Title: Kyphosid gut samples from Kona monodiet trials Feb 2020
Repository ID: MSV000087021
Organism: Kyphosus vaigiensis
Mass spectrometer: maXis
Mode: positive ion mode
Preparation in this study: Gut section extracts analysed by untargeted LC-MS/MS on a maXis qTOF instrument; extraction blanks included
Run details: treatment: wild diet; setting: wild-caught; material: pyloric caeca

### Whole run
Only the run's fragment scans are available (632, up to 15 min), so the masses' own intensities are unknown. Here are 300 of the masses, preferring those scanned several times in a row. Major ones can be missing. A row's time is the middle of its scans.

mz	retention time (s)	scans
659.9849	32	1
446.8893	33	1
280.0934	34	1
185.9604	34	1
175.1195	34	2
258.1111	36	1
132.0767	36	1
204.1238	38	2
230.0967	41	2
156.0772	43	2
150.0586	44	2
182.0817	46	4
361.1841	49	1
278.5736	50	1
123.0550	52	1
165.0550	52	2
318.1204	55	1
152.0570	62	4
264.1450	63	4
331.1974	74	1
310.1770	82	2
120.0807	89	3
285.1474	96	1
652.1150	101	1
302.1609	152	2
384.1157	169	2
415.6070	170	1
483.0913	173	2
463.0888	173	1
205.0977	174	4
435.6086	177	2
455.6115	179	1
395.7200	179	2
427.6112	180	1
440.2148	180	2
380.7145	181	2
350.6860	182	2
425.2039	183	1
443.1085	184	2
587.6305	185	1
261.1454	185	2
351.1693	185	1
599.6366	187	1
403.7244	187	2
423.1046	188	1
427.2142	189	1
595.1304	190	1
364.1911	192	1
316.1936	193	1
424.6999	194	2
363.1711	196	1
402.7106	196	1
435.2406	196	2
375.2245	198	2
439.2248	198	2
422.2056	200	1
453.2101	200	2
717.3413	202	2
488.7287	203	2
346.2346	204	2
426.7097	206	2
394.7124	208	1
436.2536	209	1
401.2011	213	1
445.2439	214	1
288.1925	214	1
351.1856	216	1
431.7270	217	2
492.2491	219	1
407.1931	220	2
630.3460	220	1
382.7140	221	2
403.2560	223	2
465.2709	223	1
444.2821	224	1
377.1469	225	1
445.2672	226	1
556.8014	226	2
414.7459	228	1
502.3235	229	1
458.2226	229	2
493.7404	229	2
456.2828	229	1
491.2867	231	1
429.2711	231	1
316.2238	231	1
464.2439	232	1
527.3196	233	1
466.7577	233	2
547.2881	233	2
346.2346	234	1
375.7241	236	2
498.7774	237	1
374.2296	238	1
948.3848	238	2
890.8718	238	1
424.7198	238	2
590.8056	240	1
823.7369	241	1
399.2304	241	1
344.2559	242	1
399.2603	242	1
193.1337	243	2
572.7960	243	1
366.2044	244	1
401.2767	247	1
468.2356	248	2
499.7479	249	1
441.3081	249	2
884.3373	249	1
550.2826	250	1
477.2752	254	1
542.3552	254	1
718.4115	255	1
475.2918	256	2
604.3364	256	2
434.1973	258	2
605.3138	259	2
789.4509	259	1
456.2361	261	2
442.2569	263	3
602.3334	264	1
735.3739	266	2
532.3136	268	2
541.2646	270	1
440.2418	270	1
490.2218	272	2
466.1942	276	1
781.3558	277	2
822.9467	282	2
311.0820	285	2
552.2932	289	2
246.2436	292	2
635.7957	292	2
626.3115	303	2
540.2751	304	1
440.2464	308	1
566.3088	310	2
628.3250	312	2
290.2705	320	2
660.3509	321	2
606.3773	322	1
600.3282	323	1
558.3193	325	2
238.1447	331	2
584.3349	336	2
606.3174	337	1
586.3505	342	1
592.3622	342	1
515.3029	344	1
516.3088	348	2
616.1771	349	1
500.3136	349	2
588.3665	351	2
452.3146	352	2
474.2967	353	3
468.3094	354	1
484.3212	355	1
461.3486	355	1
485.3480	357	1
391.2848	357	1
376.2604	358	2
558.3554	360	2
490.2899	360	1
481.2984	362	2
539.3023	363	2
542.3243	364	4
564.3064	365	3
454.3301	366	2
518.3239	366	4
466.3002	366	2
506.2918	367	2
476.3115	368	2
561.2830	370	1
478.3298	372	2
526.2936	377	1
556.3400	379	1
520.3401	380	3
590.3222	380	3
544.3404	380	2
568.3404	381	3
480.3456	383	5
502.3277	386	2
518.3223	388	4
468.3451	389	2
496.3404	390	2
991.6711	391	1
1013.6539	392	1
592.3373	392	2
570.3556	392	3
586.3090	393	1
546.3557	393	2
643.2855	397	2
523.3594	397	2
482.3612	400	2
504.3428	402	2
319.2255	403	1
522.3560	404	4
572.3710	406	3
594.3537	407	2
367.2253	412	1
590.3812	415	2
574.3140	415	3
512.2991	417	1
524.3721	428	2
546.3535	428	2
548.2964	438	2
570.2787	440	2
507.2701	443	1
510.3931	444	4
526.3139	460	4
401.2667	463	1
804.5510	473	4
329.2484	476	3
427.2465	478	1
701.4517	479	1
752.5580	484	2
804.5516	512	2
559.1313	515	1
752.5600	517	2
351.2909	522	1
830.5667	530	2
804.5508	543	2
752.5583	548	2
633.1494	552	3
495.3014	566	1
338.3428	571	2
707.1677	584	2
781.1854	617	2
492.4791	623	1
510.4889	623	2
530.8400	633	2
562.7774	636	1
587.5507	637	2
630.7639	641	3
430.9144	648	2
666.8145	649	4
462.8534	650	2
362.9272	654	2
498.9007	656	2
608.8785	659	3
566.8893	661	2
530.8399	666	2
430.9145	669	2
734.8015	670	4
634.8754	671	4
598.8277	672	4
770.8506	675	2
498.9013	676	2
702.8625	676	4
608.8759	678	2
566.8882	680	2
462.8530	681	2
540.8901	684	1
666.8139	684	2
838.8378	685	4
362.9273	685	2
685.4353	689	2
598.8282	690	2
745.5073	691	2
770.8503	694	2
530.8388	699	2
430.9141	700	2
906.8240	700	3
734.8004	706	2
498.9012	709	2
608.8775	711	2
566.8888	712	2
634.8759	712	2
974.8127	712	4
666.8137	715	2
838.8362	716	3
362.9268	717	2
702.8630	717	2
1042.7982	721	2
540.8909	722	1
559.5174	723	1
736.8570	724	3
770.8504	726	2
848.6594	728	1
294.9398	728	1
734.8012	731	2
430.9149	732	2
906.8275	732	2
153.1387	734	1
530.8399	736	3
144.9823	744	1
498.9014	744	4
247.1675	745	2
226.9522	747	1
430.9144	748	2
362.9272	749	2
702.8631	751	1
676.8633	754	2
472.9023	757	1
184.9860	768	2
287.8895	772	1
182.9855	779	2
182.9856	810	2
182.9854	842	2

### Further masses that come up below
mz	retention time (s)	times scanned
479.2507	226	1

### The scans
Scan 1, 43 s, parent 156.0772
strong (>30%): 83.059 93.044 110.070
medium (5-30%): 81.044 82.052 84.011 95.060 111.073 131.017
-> Fragments: 110.070 C5H8N3+, 93.044 C5H5N2+, 83.059 C4H7N2+. [M+H]+ of histidine (C6H9N3O2); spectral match. [nH]1cncc1CC(N)C(=O)O

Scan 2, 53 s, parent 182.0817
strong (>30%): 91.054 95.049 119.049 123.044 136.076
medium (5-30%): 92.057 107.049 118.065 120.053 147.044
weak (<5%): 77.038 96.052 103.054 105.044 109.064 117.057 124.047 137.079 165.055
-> Level 2: Tyrosine | C9H11NO3 | [M+H]+ | C(c1ccc(O)cc1)C(N)C(=O)O

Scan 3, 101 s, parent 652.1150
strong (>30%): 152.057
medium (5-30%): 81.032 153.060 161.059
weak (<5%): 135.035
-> [M+H]+ of C20H27N7O14P2; a weak lead is Cc1cn(C2CC(O)C(COP(=O)(O)OC3CC(n4cnc5c(=O)[nH]c(N)nc54)OC3COP(=O)(O)O)O2)c(=O)[nH]c1=O or something close to it. (p = 0.52). Class: Pyrimidine nucleotides.
Candidates for C20H27N7O14P2 [M+H]+, with the chance of each: Cc1cn(C2CC(O)C(COP(=O)(O)OC3CC(n4cnc5c(=O)[nH]c(N)nc54)OC3COP(=O)(O)O)O2)c(=O)[nH]c1=O (0.42); Cc1cn(C2CC(OP(=O)(O)OCC3OC(n4cnc5c(=O)[nH]c(N)nc54)CC3O)C(COP(=O)(O)O)O2)c(=O)[nH]c1=O (0.18); Cc1cn(C2CC(OP(=O)(O)O)C(COP(=O)(O)O)(CC3OC(n4cnc5c(=O)[nH]c(N)nc54)CC3O)O2)c(=O)[nH]c1=O (0.03); none of these (0.37)

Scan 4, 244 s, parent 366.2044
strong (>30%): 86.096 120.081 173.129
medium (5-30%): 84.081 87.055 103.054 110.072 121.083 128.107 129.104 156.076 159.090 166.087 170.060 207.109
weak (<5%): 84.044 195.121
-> [M+H]+ of C18H27N3O5; a weak lead is Ser-Leu-Phe, CC(C)CC(NC(=O)C(N)CO)C(=O)NC(Cc1ccccc1)C(=O)O or something close to it. (p = 0.52). Class: Polypeptides.
Candidates for C18H27N3O5 [M+H]+, with the chance of each: Ser-Leu-Phe, CC(C)CC(NC(=O)C(N)CO)C(=O)NC(Cc1ccccc1)C(=O)O (0.26); Ser-Ile-Phe, CCC(C)C(NC(=O)C(N)CO)C(=O)NC(Cc1ccccc1)C(=O)O (0.07); none of these (0.67)

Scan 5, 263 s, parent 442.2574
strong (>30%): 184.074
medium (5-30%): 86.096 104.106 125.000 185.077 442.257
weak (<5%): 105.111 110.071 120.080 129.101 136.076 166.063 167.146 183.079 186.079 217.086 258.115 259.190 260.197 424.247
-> Peaks explained: 184.074 C5H15NO4P+, 125.000 C2H6O4P+, 104.106 C5H14NO+, 86.096 C5H12N+. A weak lead: LPC 11:0;O, C19H40NO8P, [M+H]+. (p = 0.62)

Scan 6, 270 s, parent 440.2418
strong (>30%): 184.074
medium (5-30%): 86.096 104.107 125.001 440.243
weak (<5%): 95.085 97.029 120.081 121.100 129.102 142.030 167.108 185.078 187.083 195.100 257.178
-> [M+H]+ of PC 11:0, C19H38NO8P. (p = 0.95)

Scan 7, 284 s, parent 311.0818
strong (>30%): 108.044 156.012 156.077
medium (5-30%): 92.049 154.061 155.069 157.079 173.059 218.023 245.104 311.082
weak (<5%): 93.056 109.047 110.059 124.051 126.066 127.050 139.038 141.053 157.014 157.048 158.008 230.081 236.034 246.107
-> [M+H]+ of C12H14N4O4S, probably Sulfadimethoxine, COc1cc(NS(=O)(=O)c2ccc(N)cc2)nc(OC)n1. (p = 0.79).
Candidates for C12H14N4O4S [M+H]+, with the chance of each: Sulfadimethoxine, COc1cc(NS(=O)(=O)c2ccc(N)cc2)nc(OC)n1 (0.79); sulphamoprine, COc1cc(OC)nc(NS(=O)(=O)c2ccc(N)cc2)n1 (0.09); Sulfadoxine, COc1ncnc(NS(=O)(=O)c2ccc(N)cc2)c1OC (0.05); none of these (0.07)

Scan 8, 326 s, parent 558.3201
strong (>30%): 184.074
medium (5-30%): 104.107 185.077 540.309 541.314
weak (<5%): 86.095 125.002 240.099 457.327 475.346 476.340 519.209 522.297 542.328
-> Mass differences fit H2O to 540.309. A weak lead: LPC 20:5;O, C28H48NO8P, [M+H]+. (p = 0.65)

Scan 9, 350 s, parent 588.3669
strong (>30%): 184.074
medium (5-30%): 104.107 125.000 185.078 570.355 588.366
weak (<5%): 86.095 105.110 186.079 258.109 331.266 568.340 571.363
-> [M+H]+ of PC 22:3, C30H54NO8P. (p = 0.93)

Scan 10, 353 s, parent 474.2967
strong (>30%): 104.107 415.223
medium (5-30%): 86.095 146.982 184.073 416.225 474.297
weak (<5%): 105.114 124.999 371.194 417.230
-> Mass differences fit C3H9N to 415.223. Fragment formulas: 415.223 C19H37NaO6P+, 104.107 C5H14NO+. Likely the lipid LPC O-14:1 (C22H46NO6P, [M+Na]+). (p = 0.78)

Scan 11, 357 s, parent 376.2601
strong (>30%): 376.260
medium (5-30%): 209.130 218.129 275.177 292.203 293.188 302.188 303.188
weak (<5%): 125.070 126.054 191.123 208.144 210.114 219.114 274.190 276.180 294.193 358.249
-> Mass differences fit H2O to 358.249. Fragments: 358.249 C21H32N3O2+, 219.114 C12H15N2O2+, 218.129 C12H16N3O+, 208.144 C11H18N3O+. [M+H]+ of C21H33N3O3, probably CC(C)(C)C(=O)Nc1cc(NC(=O)C(C)(C)C)cc(NC(=O)C(C)(C)C)c1. (p = 0.71).
Candidates for C21H33N3O3 [M+H]+, with the chance of each: CC(C)(C)C(=O)Nc1cc(NC(=O)C(C)(C)C)cc(NC(=O)C(C)(C)C)c1 (0.71); none of these (0.29)

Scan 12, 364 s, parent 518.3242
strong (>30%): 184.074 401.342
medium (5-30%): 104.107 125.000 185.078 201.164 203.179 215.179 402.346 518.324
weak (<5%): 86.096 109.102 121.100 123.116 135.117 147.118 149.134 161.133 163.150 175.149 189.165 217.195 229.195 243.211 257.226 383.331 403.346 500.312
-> Assigned product ions: 215.179 C16H23+, 184.074 C5H15NO4P+, 104.107 C5H14NO+. lysophosphatidylcholine; LPC 18:3; C26H48NO7P; [M+H]+.

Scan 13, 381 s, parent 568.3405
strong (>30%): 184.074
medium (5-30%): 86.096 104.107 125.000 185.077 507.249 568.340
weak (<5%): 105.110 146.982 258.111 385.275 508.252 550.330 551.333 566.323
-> Fragments are those of a lysophosphatidylcholine. Mass fits LPC 22:6, C30H50NO7P, as [M+H]+.

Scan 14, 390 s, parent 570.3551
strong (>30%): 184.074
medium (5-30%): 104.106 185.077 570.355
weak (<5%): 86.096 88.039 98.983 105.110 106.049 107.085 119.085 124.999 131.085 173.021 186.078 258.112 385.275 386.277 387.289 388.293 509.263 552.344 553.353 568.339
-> Assigned ions: 385.275 C25H37O3+, 184.074 C5H15NO4P+, 104.106 C5H14NO+, 86.096 C5H12N+. Level 3: LPC 22:5 | C30H52NO7P | [M+H]+. Double-bond position and branching are not determined.

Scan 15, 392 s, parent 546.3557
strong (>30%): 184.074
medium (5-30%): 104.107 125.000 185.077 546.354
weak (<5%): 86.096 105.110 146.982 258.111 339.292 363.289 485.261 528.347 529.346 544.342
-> lysophosphatidylcholine; LPC 20:3; C28H52NO7P; [M+H]+.

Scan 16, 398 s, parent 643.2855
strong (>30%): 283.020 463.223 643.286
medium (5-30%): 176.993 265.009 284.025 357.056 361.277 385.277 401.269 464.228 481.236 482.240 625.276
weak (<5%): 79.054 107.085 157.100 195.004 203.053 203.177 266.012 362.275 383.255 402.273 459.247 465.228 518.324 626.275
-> Assigned product ions: 481.236 C25H38O7P+, 463.223 C23H37NaO6P+, 401.269 C25H37O4+, 176.993 C3H7NaO5P+. A weak lead: LPI 20:4, C29H49O12P, [M+Na]+. (p = 0.56)

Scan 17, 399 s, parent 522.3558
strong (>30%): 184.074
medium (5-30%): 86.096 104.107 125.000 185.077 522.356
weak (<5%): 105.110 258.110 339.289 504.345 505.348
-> lysophosphatidylcholine; LPC 18:1; C26H52NO7P; [M+H]+.

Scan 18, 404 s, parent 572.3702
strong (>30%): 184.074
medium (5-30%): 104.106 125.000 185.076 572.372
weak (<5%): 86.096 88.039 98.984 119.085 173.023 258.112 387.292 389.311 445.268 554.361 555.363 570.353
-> Fragments: 184.074 C5H15NO4P+, 125.000 C2H6O4P+, 104.106 C5H14NO+. LPC 22:4, C30H54NO7P, [M+H]+; lysophosphatidylcholine by its class-specific fragments.

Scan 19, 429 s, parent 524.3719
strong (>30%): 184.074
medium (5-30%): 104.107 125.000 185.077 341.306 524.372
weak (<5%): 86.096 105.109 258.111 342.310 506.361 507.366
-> Level 3: LPC 18:0 | C26H54NO7P | [M+H]+.

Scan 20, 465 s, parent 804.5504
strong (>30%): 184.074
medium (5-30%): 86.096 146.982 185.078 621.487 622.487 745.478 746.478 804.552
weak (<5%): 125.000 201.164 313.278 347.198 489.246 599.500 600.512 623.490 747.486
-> Peaks explained: 745.478 C43H70O8P+, 184.074 C5H15NO4P+. [M+H]+ of PC 38:7, C46H78NO8P. (p = 0.94)

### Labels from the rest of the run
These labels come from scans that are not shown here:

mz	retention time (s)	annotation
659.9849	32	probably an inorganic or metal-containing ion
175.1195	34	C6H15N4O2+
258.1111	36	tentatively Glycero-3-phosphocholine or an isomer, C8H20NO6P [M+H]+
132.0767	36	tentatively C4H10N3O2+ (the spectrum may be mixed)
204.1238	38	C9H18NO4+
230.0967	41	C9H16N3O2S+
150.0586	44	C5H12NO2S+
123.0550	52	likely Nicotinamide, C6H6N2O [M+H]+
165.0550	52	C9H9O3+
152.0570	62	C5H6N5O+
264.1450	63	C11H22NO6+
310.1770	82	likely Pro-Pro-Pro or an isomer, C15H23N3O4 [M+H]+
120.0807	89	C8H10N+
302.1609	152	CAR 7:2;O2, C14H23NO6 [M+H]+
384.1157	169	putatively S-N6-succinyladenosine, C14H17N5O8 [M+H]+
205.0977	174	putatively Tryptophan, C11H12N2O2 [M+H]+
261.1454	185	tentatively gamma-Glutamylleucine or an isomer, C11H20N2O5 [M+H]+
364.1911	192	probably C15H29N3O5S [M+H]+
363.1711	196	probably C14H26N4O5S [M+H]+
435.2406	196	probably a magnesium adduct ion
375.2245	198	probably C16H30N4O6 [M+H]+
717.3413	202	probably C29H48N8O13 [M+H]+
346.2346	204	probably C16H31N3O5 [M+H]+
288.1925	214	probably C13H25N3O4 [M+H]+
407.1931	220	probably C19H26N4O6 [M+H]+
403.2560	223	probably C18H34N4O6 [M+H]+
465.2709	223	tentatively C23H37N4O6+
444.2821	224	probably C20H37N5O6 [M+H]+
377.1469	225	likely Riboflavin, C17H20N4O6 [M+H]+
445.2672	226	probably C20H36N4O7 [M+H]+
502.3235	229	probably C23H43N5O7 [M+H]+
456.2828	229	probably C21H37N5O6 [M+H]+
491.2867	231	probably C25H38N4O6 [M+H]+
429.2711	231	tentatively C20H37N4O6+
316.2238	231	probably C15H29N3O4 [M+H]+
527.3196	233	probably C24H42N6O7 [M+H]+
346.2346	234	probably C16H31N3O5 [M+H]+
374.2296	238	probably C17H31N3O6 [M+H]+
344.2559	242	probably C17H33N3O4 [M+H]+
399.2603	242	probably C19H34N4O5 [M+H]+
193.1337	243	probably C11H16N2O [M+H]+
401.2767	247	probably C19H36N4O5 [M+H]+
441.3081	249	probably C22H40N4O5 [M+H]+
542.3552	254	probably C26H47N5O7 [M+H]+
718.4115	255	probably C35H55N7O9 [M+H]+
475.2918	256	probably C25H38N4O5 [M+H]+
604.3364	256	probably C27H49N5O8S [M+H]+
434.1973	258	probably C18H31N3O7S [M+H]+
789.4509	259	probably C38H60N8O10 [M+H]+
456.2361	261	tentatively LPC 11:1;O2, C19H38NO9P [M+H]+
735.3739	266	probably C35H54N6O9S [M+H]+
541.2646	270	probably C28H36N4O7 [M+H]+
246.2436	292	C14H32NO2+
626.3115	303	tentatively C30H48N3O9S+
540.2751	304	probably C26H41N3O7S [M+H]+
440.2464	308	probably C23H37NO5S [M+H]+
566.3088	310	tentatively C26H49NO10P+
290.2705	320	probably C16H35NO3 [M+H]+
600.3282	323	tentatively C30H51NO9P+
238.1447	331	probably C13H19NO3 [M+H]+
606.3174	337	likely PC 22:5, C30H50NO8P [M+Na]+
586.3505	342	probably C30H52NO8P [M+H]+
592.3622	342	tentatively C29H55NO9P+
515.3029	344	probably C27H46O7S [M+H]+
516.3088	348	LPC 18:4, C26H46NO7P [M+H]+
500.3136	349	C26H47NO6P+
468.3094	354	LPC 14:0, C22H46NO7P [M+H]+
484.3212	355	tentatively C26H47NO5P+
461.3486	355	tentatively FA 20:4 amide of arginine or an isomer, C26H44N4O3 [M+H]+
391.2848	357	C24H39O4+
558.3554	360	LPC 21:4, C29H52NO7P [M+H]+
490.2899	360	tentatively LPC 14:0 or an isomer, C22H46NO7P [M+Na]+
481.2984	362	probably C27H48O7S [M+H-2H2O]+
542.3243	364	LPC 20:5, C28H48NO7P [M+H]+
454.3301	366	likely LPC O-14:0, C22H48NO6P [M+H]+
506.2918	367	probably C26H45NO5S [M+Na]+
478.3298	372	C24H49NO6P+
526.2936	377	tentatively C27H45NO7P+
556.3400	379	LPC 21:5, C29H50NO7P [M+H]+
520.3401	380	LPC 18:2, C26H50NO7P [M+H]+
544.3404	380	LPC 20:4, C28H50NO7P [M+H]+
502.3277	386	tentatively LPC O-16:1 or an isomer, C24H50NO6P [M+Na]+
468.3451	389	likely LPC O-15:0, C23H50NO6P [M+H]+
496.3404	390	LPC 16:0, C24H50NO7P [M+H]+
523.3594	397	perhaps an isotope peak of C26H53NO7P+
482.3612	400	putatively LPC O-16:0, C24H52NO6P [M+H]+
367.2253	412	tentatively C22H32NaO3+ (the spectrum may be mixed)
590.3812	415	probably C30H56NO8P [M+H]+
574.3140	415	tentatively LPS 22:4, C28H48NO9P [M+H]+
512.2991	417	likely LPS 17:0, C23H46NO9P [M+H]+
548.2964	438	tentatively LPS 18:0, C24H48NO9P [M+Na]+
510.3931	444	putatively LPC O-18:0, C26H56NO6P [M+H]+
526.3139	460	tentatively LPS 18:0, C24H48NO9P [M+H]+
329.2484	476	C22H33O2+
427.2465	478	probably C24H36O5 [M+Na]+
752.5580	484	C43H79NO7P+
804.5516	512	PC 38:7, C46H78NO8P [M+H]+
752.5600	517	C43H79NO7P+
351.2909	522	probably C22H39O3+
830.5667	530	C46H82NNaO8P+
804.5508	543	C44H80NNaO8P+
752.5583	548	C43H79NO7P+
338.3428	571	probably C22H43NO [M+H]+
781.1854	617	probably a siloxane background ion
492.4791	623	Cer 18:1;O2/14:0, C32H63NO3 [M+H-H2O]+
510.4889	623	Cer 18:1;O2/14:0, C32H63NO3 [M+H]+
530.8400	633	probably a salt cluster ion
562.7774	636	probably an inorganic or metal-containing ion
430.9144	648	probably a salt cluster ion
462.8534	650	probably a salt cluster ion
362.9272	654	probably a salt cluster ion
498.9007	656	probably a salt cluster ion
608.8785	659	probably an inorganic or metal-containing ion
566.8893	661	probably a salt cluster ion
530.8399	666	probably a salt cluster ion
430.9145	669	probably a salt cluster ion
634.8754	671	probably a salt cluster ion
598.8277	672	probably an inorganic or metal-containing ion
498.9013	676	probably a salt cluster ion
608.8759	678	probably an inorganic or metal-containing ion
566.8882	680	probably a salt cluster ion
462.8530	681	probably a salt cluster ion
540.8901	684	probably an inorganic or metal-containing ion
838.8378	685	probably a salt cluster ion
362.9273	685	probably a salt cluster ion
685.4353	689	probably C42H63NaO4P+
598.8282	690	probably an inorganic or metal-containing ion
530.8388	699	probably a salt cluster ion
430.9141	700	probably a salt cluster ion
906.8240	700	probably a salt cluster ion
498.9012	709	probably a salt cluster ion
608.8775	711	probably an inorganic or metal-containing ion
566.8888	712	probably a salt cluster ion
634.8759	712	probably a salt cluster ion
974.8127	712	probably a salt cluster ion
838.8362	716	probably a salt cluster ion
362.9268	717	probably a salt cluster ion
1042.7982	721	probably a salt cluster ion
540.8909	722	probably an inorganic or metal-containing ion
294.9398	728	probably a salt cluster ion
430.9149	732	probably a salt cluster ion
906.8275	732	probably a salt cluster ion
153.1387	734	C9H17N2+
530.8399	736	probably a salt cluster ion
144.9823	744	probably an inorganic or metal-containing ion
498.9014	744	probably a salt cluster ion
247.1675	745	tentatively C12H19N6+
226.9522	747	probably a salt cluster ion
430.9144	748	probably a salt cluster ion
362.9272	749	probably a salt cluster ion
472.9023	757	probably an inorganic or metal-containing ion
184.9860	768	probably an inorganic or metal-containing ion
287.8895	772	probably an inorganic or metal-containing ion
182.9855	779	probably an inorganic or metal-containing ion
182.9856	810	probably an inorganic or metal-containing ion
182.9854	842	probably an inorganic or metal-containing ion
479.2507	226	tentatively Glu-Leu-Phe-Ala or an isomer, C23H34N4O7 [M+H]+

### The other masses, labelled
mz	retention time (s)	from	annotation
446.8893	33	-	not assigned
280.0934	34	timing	probably [M+Na]+ of the molecule that gives 258.1111 (tentatively Glycero-3-phosphocholine or an isomer)
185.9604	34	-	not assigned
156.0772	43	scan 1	putatively histidine, C6H9N3O2 [M+H]+
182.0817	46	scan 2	putatively Tyrosine, C9H11NO3 [M+H]+
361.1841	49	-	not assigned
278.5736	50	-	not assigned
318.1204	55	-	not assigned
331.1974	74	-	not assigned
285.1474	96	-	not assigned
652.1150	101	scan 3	tentatively Cc1cn(C2CC(O)C(COP(=O)(O)OC3CC(n4cnc5c(=O)[nH]c(N)nc54)OC3COP(=O)(O)O)O2)c(=O)[nH]c1=O or an isomer, C20H27N7O14P2 [M+H]+
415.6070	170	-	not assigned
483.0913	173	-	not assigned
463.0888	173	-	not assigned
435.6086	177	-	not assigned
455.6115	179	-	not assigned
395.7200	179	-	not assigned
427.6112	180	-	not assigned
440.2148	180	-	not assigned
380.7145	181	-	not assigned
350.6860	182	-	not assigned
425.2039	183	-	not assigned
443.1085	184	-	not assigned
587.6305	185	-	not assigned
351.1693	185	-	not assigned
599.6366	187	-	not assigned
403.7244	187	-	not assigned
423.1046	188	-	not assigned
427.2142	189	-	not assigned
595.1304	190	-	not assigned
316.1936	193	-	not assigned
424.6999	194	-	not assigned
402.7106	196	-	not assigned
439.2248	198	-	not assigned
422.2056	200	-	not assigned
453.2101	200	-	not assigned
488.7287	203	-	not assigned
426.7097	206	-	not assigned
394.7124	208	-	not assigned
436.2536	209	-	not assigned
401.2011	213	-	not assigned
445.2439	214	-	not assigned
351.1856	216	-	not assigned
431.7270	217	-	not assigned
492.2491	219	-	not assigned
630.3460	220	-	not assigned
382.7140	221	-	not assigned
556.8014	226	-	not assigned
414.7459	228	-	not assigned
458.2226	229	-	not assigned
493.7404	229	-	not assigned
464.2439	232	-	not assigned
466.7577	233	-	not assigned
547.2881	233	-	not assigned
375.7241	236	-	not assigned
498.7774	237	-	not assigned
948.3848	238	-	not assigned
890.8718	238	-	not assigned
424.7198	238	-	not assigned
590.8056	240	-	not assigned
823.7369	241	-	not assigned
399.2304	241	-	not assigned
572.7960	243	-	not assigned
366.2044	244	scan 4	tentatively Ser-Leu-Phe or an isomer, C18H27N3O5 [M+H]+
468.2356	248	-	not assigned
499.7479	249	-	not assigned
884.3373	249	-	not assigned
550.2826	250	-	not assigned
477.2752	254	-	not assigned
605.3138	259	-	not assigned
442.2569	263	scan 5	tentatively LPC 11:0;O, C19H40NO8P [M+H]+
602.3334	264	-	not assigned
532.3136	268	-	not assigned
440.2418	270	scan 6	PC 11:0, C19H38NO8P [M+H]+
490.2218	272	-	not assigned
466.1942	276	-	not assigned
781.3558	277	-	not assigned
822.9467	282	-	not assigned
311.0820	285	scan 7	likely Sulfadimethoxine, C12H14N4O4S [M+H]+, often an added standard
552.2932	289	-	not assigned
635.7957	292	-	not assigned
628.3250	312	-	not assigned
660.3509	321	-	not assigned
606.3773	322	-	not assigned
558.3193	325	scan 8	tentatively LPC 20:5;O, C28H48NO8P [M+H]+
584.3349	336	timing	probably [M+H]+ of the molecule that gives 606.3174 (likely PC 22:5)
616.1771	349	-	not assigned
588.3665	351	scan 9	PC 22:3, C30H54NO8P [M+H]+
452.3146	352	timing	probably [M+H]+ of the molecule that gives 474.2967 (likely LPC O-14:1)
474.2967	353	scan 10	likely LPC O-14:1, C22H46NO6P [M+Na]+
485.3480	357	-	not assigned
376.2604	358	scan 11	likely CC(C)(C)C(=O)Nc1cc(NC(=O)C(C)(C)C)cc(NC(=O)C(C)(C)C)c1, C21H33N3O3 [M+H]+, usually a lab contaminant
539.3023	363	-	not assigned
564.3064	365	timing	probably [M+Na]+ of the molecule that gives 542.3243 (LPC 20:5)
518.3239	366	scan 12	LPC 18:3, C26H48NO7P [M+H]+
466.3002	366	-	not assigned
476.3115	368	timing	probably [M+Na]+ of the molecule that gives 454.3301 (likely LPC O-14:0)
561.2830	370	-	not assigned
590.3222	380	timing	probably [M+Na]+ of the molecule that gives 568.3404 (LPC 22:6)
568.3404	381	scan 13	LPC 22:6, C30H50NO7P [M+H]+
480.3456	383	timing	probably [M+H]+ of the molecule that gives 502.3277 (tentatively LPC O-16:1 or an isomer)
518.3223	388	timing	probably [M+Na]+ of the molecule that gives 496.3404 (LPC 16:0)
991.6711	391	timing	probably [2M+H]+ of the molecule that gives 496.3404 (LPC 16:0)
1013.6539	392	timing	probably [2M+Na]+ of the molecule that gives 496.3404 (LPC 16:0)
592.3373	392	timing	probably [M+Na]+ of the molecule that gives 570.3556 (LPC 22:5)
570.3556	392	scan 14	LPC 22:5, C30H52NO7P [M+H]+
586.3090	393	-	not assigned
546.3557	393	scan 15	LPC 20:3, C28H52NO7P [M+H]+
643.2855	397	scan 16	tentatively LPI 20:4, C29H49O12P [M+Na]+
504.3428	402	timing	probably [M+Na]+ of the molecule that gives 482.3612 (putatively LPC O-16:0)
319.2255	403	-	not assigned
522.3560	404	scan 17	LPC 18:1, C26H52NO7P [M+H]+
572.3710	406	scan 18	LPC 22:4, C30H54NO7P [M+H]+
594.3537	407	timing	probably [M+Na]+ of the molecule that gives 572.3710 (LPC 22:4)
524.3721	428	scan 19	LPC 18:0, C26H54NO7P [M+H]+
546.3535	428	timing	probably [M+Na]+ of the molecule that gives 524.3721 (LPC 18:0)
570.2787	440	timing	probably [M+2Na-H]+ of the molecule that gives 548.2964 (tentatively LPS 18:0)
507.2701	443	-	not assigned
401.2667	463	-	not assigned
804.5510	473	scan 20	PC 38:7, C46H78NO8P [M+H]+
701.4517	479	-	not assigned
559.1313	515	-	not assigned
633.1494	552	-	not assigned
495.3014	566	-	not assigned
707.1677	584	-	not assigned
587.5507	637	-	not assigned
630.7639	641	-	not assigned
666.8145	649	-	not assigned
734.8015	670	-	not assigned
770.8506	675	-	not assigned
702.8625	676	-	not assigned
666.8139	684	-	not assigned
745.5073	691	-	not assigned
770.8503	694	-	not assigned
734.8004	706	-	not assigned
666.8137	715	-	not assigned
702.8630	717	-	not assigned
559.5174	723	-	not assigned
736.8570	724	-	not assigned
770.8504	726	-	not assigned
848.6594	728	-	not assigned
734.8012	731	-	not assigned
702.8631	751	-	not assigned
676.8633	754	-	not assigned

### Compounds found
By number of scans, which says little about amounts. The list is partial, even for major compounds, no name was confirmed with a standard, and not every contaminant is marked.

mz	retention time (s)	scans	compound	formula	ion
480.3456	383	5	tentatively LPC O-16:1 or an isomer	C24H50NO6P	probably [M+H]+
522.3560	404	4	LPC 18:1	C26H52NO7P	[M+H]+
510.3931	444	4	putatively LPC O-18:0	C26H56NO6P	[M+H]+
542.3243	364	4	LPC 20:5	C28H48NO7P	[M+H]+
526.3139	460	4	tentatively LPS 18:0	C24H48NO9P	[M+H]+
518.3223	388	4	LPC 16:0	C24H50NO7P	probably [M+Na]+
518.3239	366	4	LPC 18:3	C26H48NO7P	[M+H]+
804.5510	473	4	PC 38:7	C46H78NO8P	[M+H]+
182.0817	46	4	putatively Tyrosine	C9H11NO3	[M+H]+
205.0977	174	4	putatively Tryptophan	C11H12N2O2	[M+H]+
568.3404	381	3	LPC 22:6	C30H50NO7P	[M+H]+
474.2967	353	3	likely LPC O-14:1	C22H46NO6P	[M+Na]+
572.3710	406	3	LPC 22:4	C30H54NO7P	[M+H]+
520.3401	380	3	LPC 18:2	C26H50NO7P	[M+H]+
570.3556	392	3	LPC 22:5	C30H52NO7P	[M+H]+
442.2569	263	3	tentatively LPC 11:0;O	C19H40NO8P	[M+H]+
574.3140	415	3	tentatively LPS 22:4	C28H48NO9P	[M+H]+
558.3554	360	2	LPC 21:4	C29H52NO7P	[M+H]+
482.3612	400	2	putatively LPC O-16:0	C24H52NO6P	[M+H]+
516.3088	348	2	LPC 18:4	C26H46NO7P	[M+H]+
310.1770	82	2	likely Pro-Pro-Pro or an isomer	C15H23N3O4	[M+H]+
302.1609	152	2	CAR 7:2;O2	C14H23NO6	[M+H]+
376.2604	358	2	likely CC(C)(C)C(=O)Nc1cc(NC(=O)C(C)(C)C)cc(NC(=O)C(C)(C)C)c1, usually a lab contaminant	C21H33N3O3	[M+H]+
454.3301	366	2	likely LPC O-14:0	C22H48NO6P	[M+H]+
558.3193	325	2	tentatively LPC 20:5;O	C28H48NO8P	[M+H]+
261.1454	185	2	tentatively gamma-Glutamylleucine or an isomer	C11H20N2O5	[M+H]+
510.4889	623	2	Cer 18:1;O2/14:0	C32H63NO3	[M+H]+
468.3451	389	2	likely LPC O-15:0	C23H50NO6P	[M+H]+
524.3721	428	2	LPC 18:0	C26H54NO7P	[M+H]+
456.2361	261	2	tentatively LPC 11:1;O2	C19H38NO9P	[M+H]+
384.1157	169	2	putatively S-N6-succinyladenosine	C14H17N5O8	[M+H]+
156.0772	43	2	putatively histidine	C6H9N3O2	[M+H]+
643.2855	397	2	tentatively LPI 20:4	C29H49O12P	[M+Na]+
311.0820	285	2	likely Sulfadimethoxine, often an added standard	C12H14N4O4S	[M+H]+
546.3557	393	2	LPC 20:3	C28H52NO7P	[M+H]+
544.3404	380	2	LPC 20:4	C28H50NO7P	[M+H]+
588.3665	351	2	PC 22:3	C30H54NO8P	[M+H]+
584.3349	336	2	likely PC 22:5	C30H50NO8P	probably [M+H]+
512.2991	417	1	likely LPS 17:0	C23H46NO9P	[M+H]+
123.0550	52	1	likely Nicotinamide	C6H6N2O	[M+H]+
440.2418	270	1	PC 11:0	C19H38NO8P	[M+H]+
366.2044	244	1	tentatively Ser-Leu-Phe or an isomer	C18H27N3O5	[M+H]+
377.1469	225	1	likely Riboflavin	C17H20N4O6	[M+H]+
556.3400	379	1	LPC 21:5	C29H50NO7P	[M+H]+
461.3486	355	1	tentatively FA 20:4 amide of arginine or an isomer	C26H44N4O3	[M+H]+
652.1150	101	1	tentatively Cc1cn(C2CC(O)C(COP(=O)(O)OC3CC(n4cnc5c(=O)[nH]c(N)nc54)OC3COP(=O)(O)O)O2)c(=O)[nH]c1=O or an isomer	C20H27N7O14P2	[M+H]+
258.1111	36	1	tentatively Glycero-3-phosphocholine or an isomer	C8H20NO6P	[M+H]+
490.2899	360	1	tentatively LPC 14:0 or an isomer	C22H46NO7P	[M+Na]+
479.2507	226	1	tentatively Glu-Leu-Phe-Ala or an isomer	C23H34N4O7	[M+H]+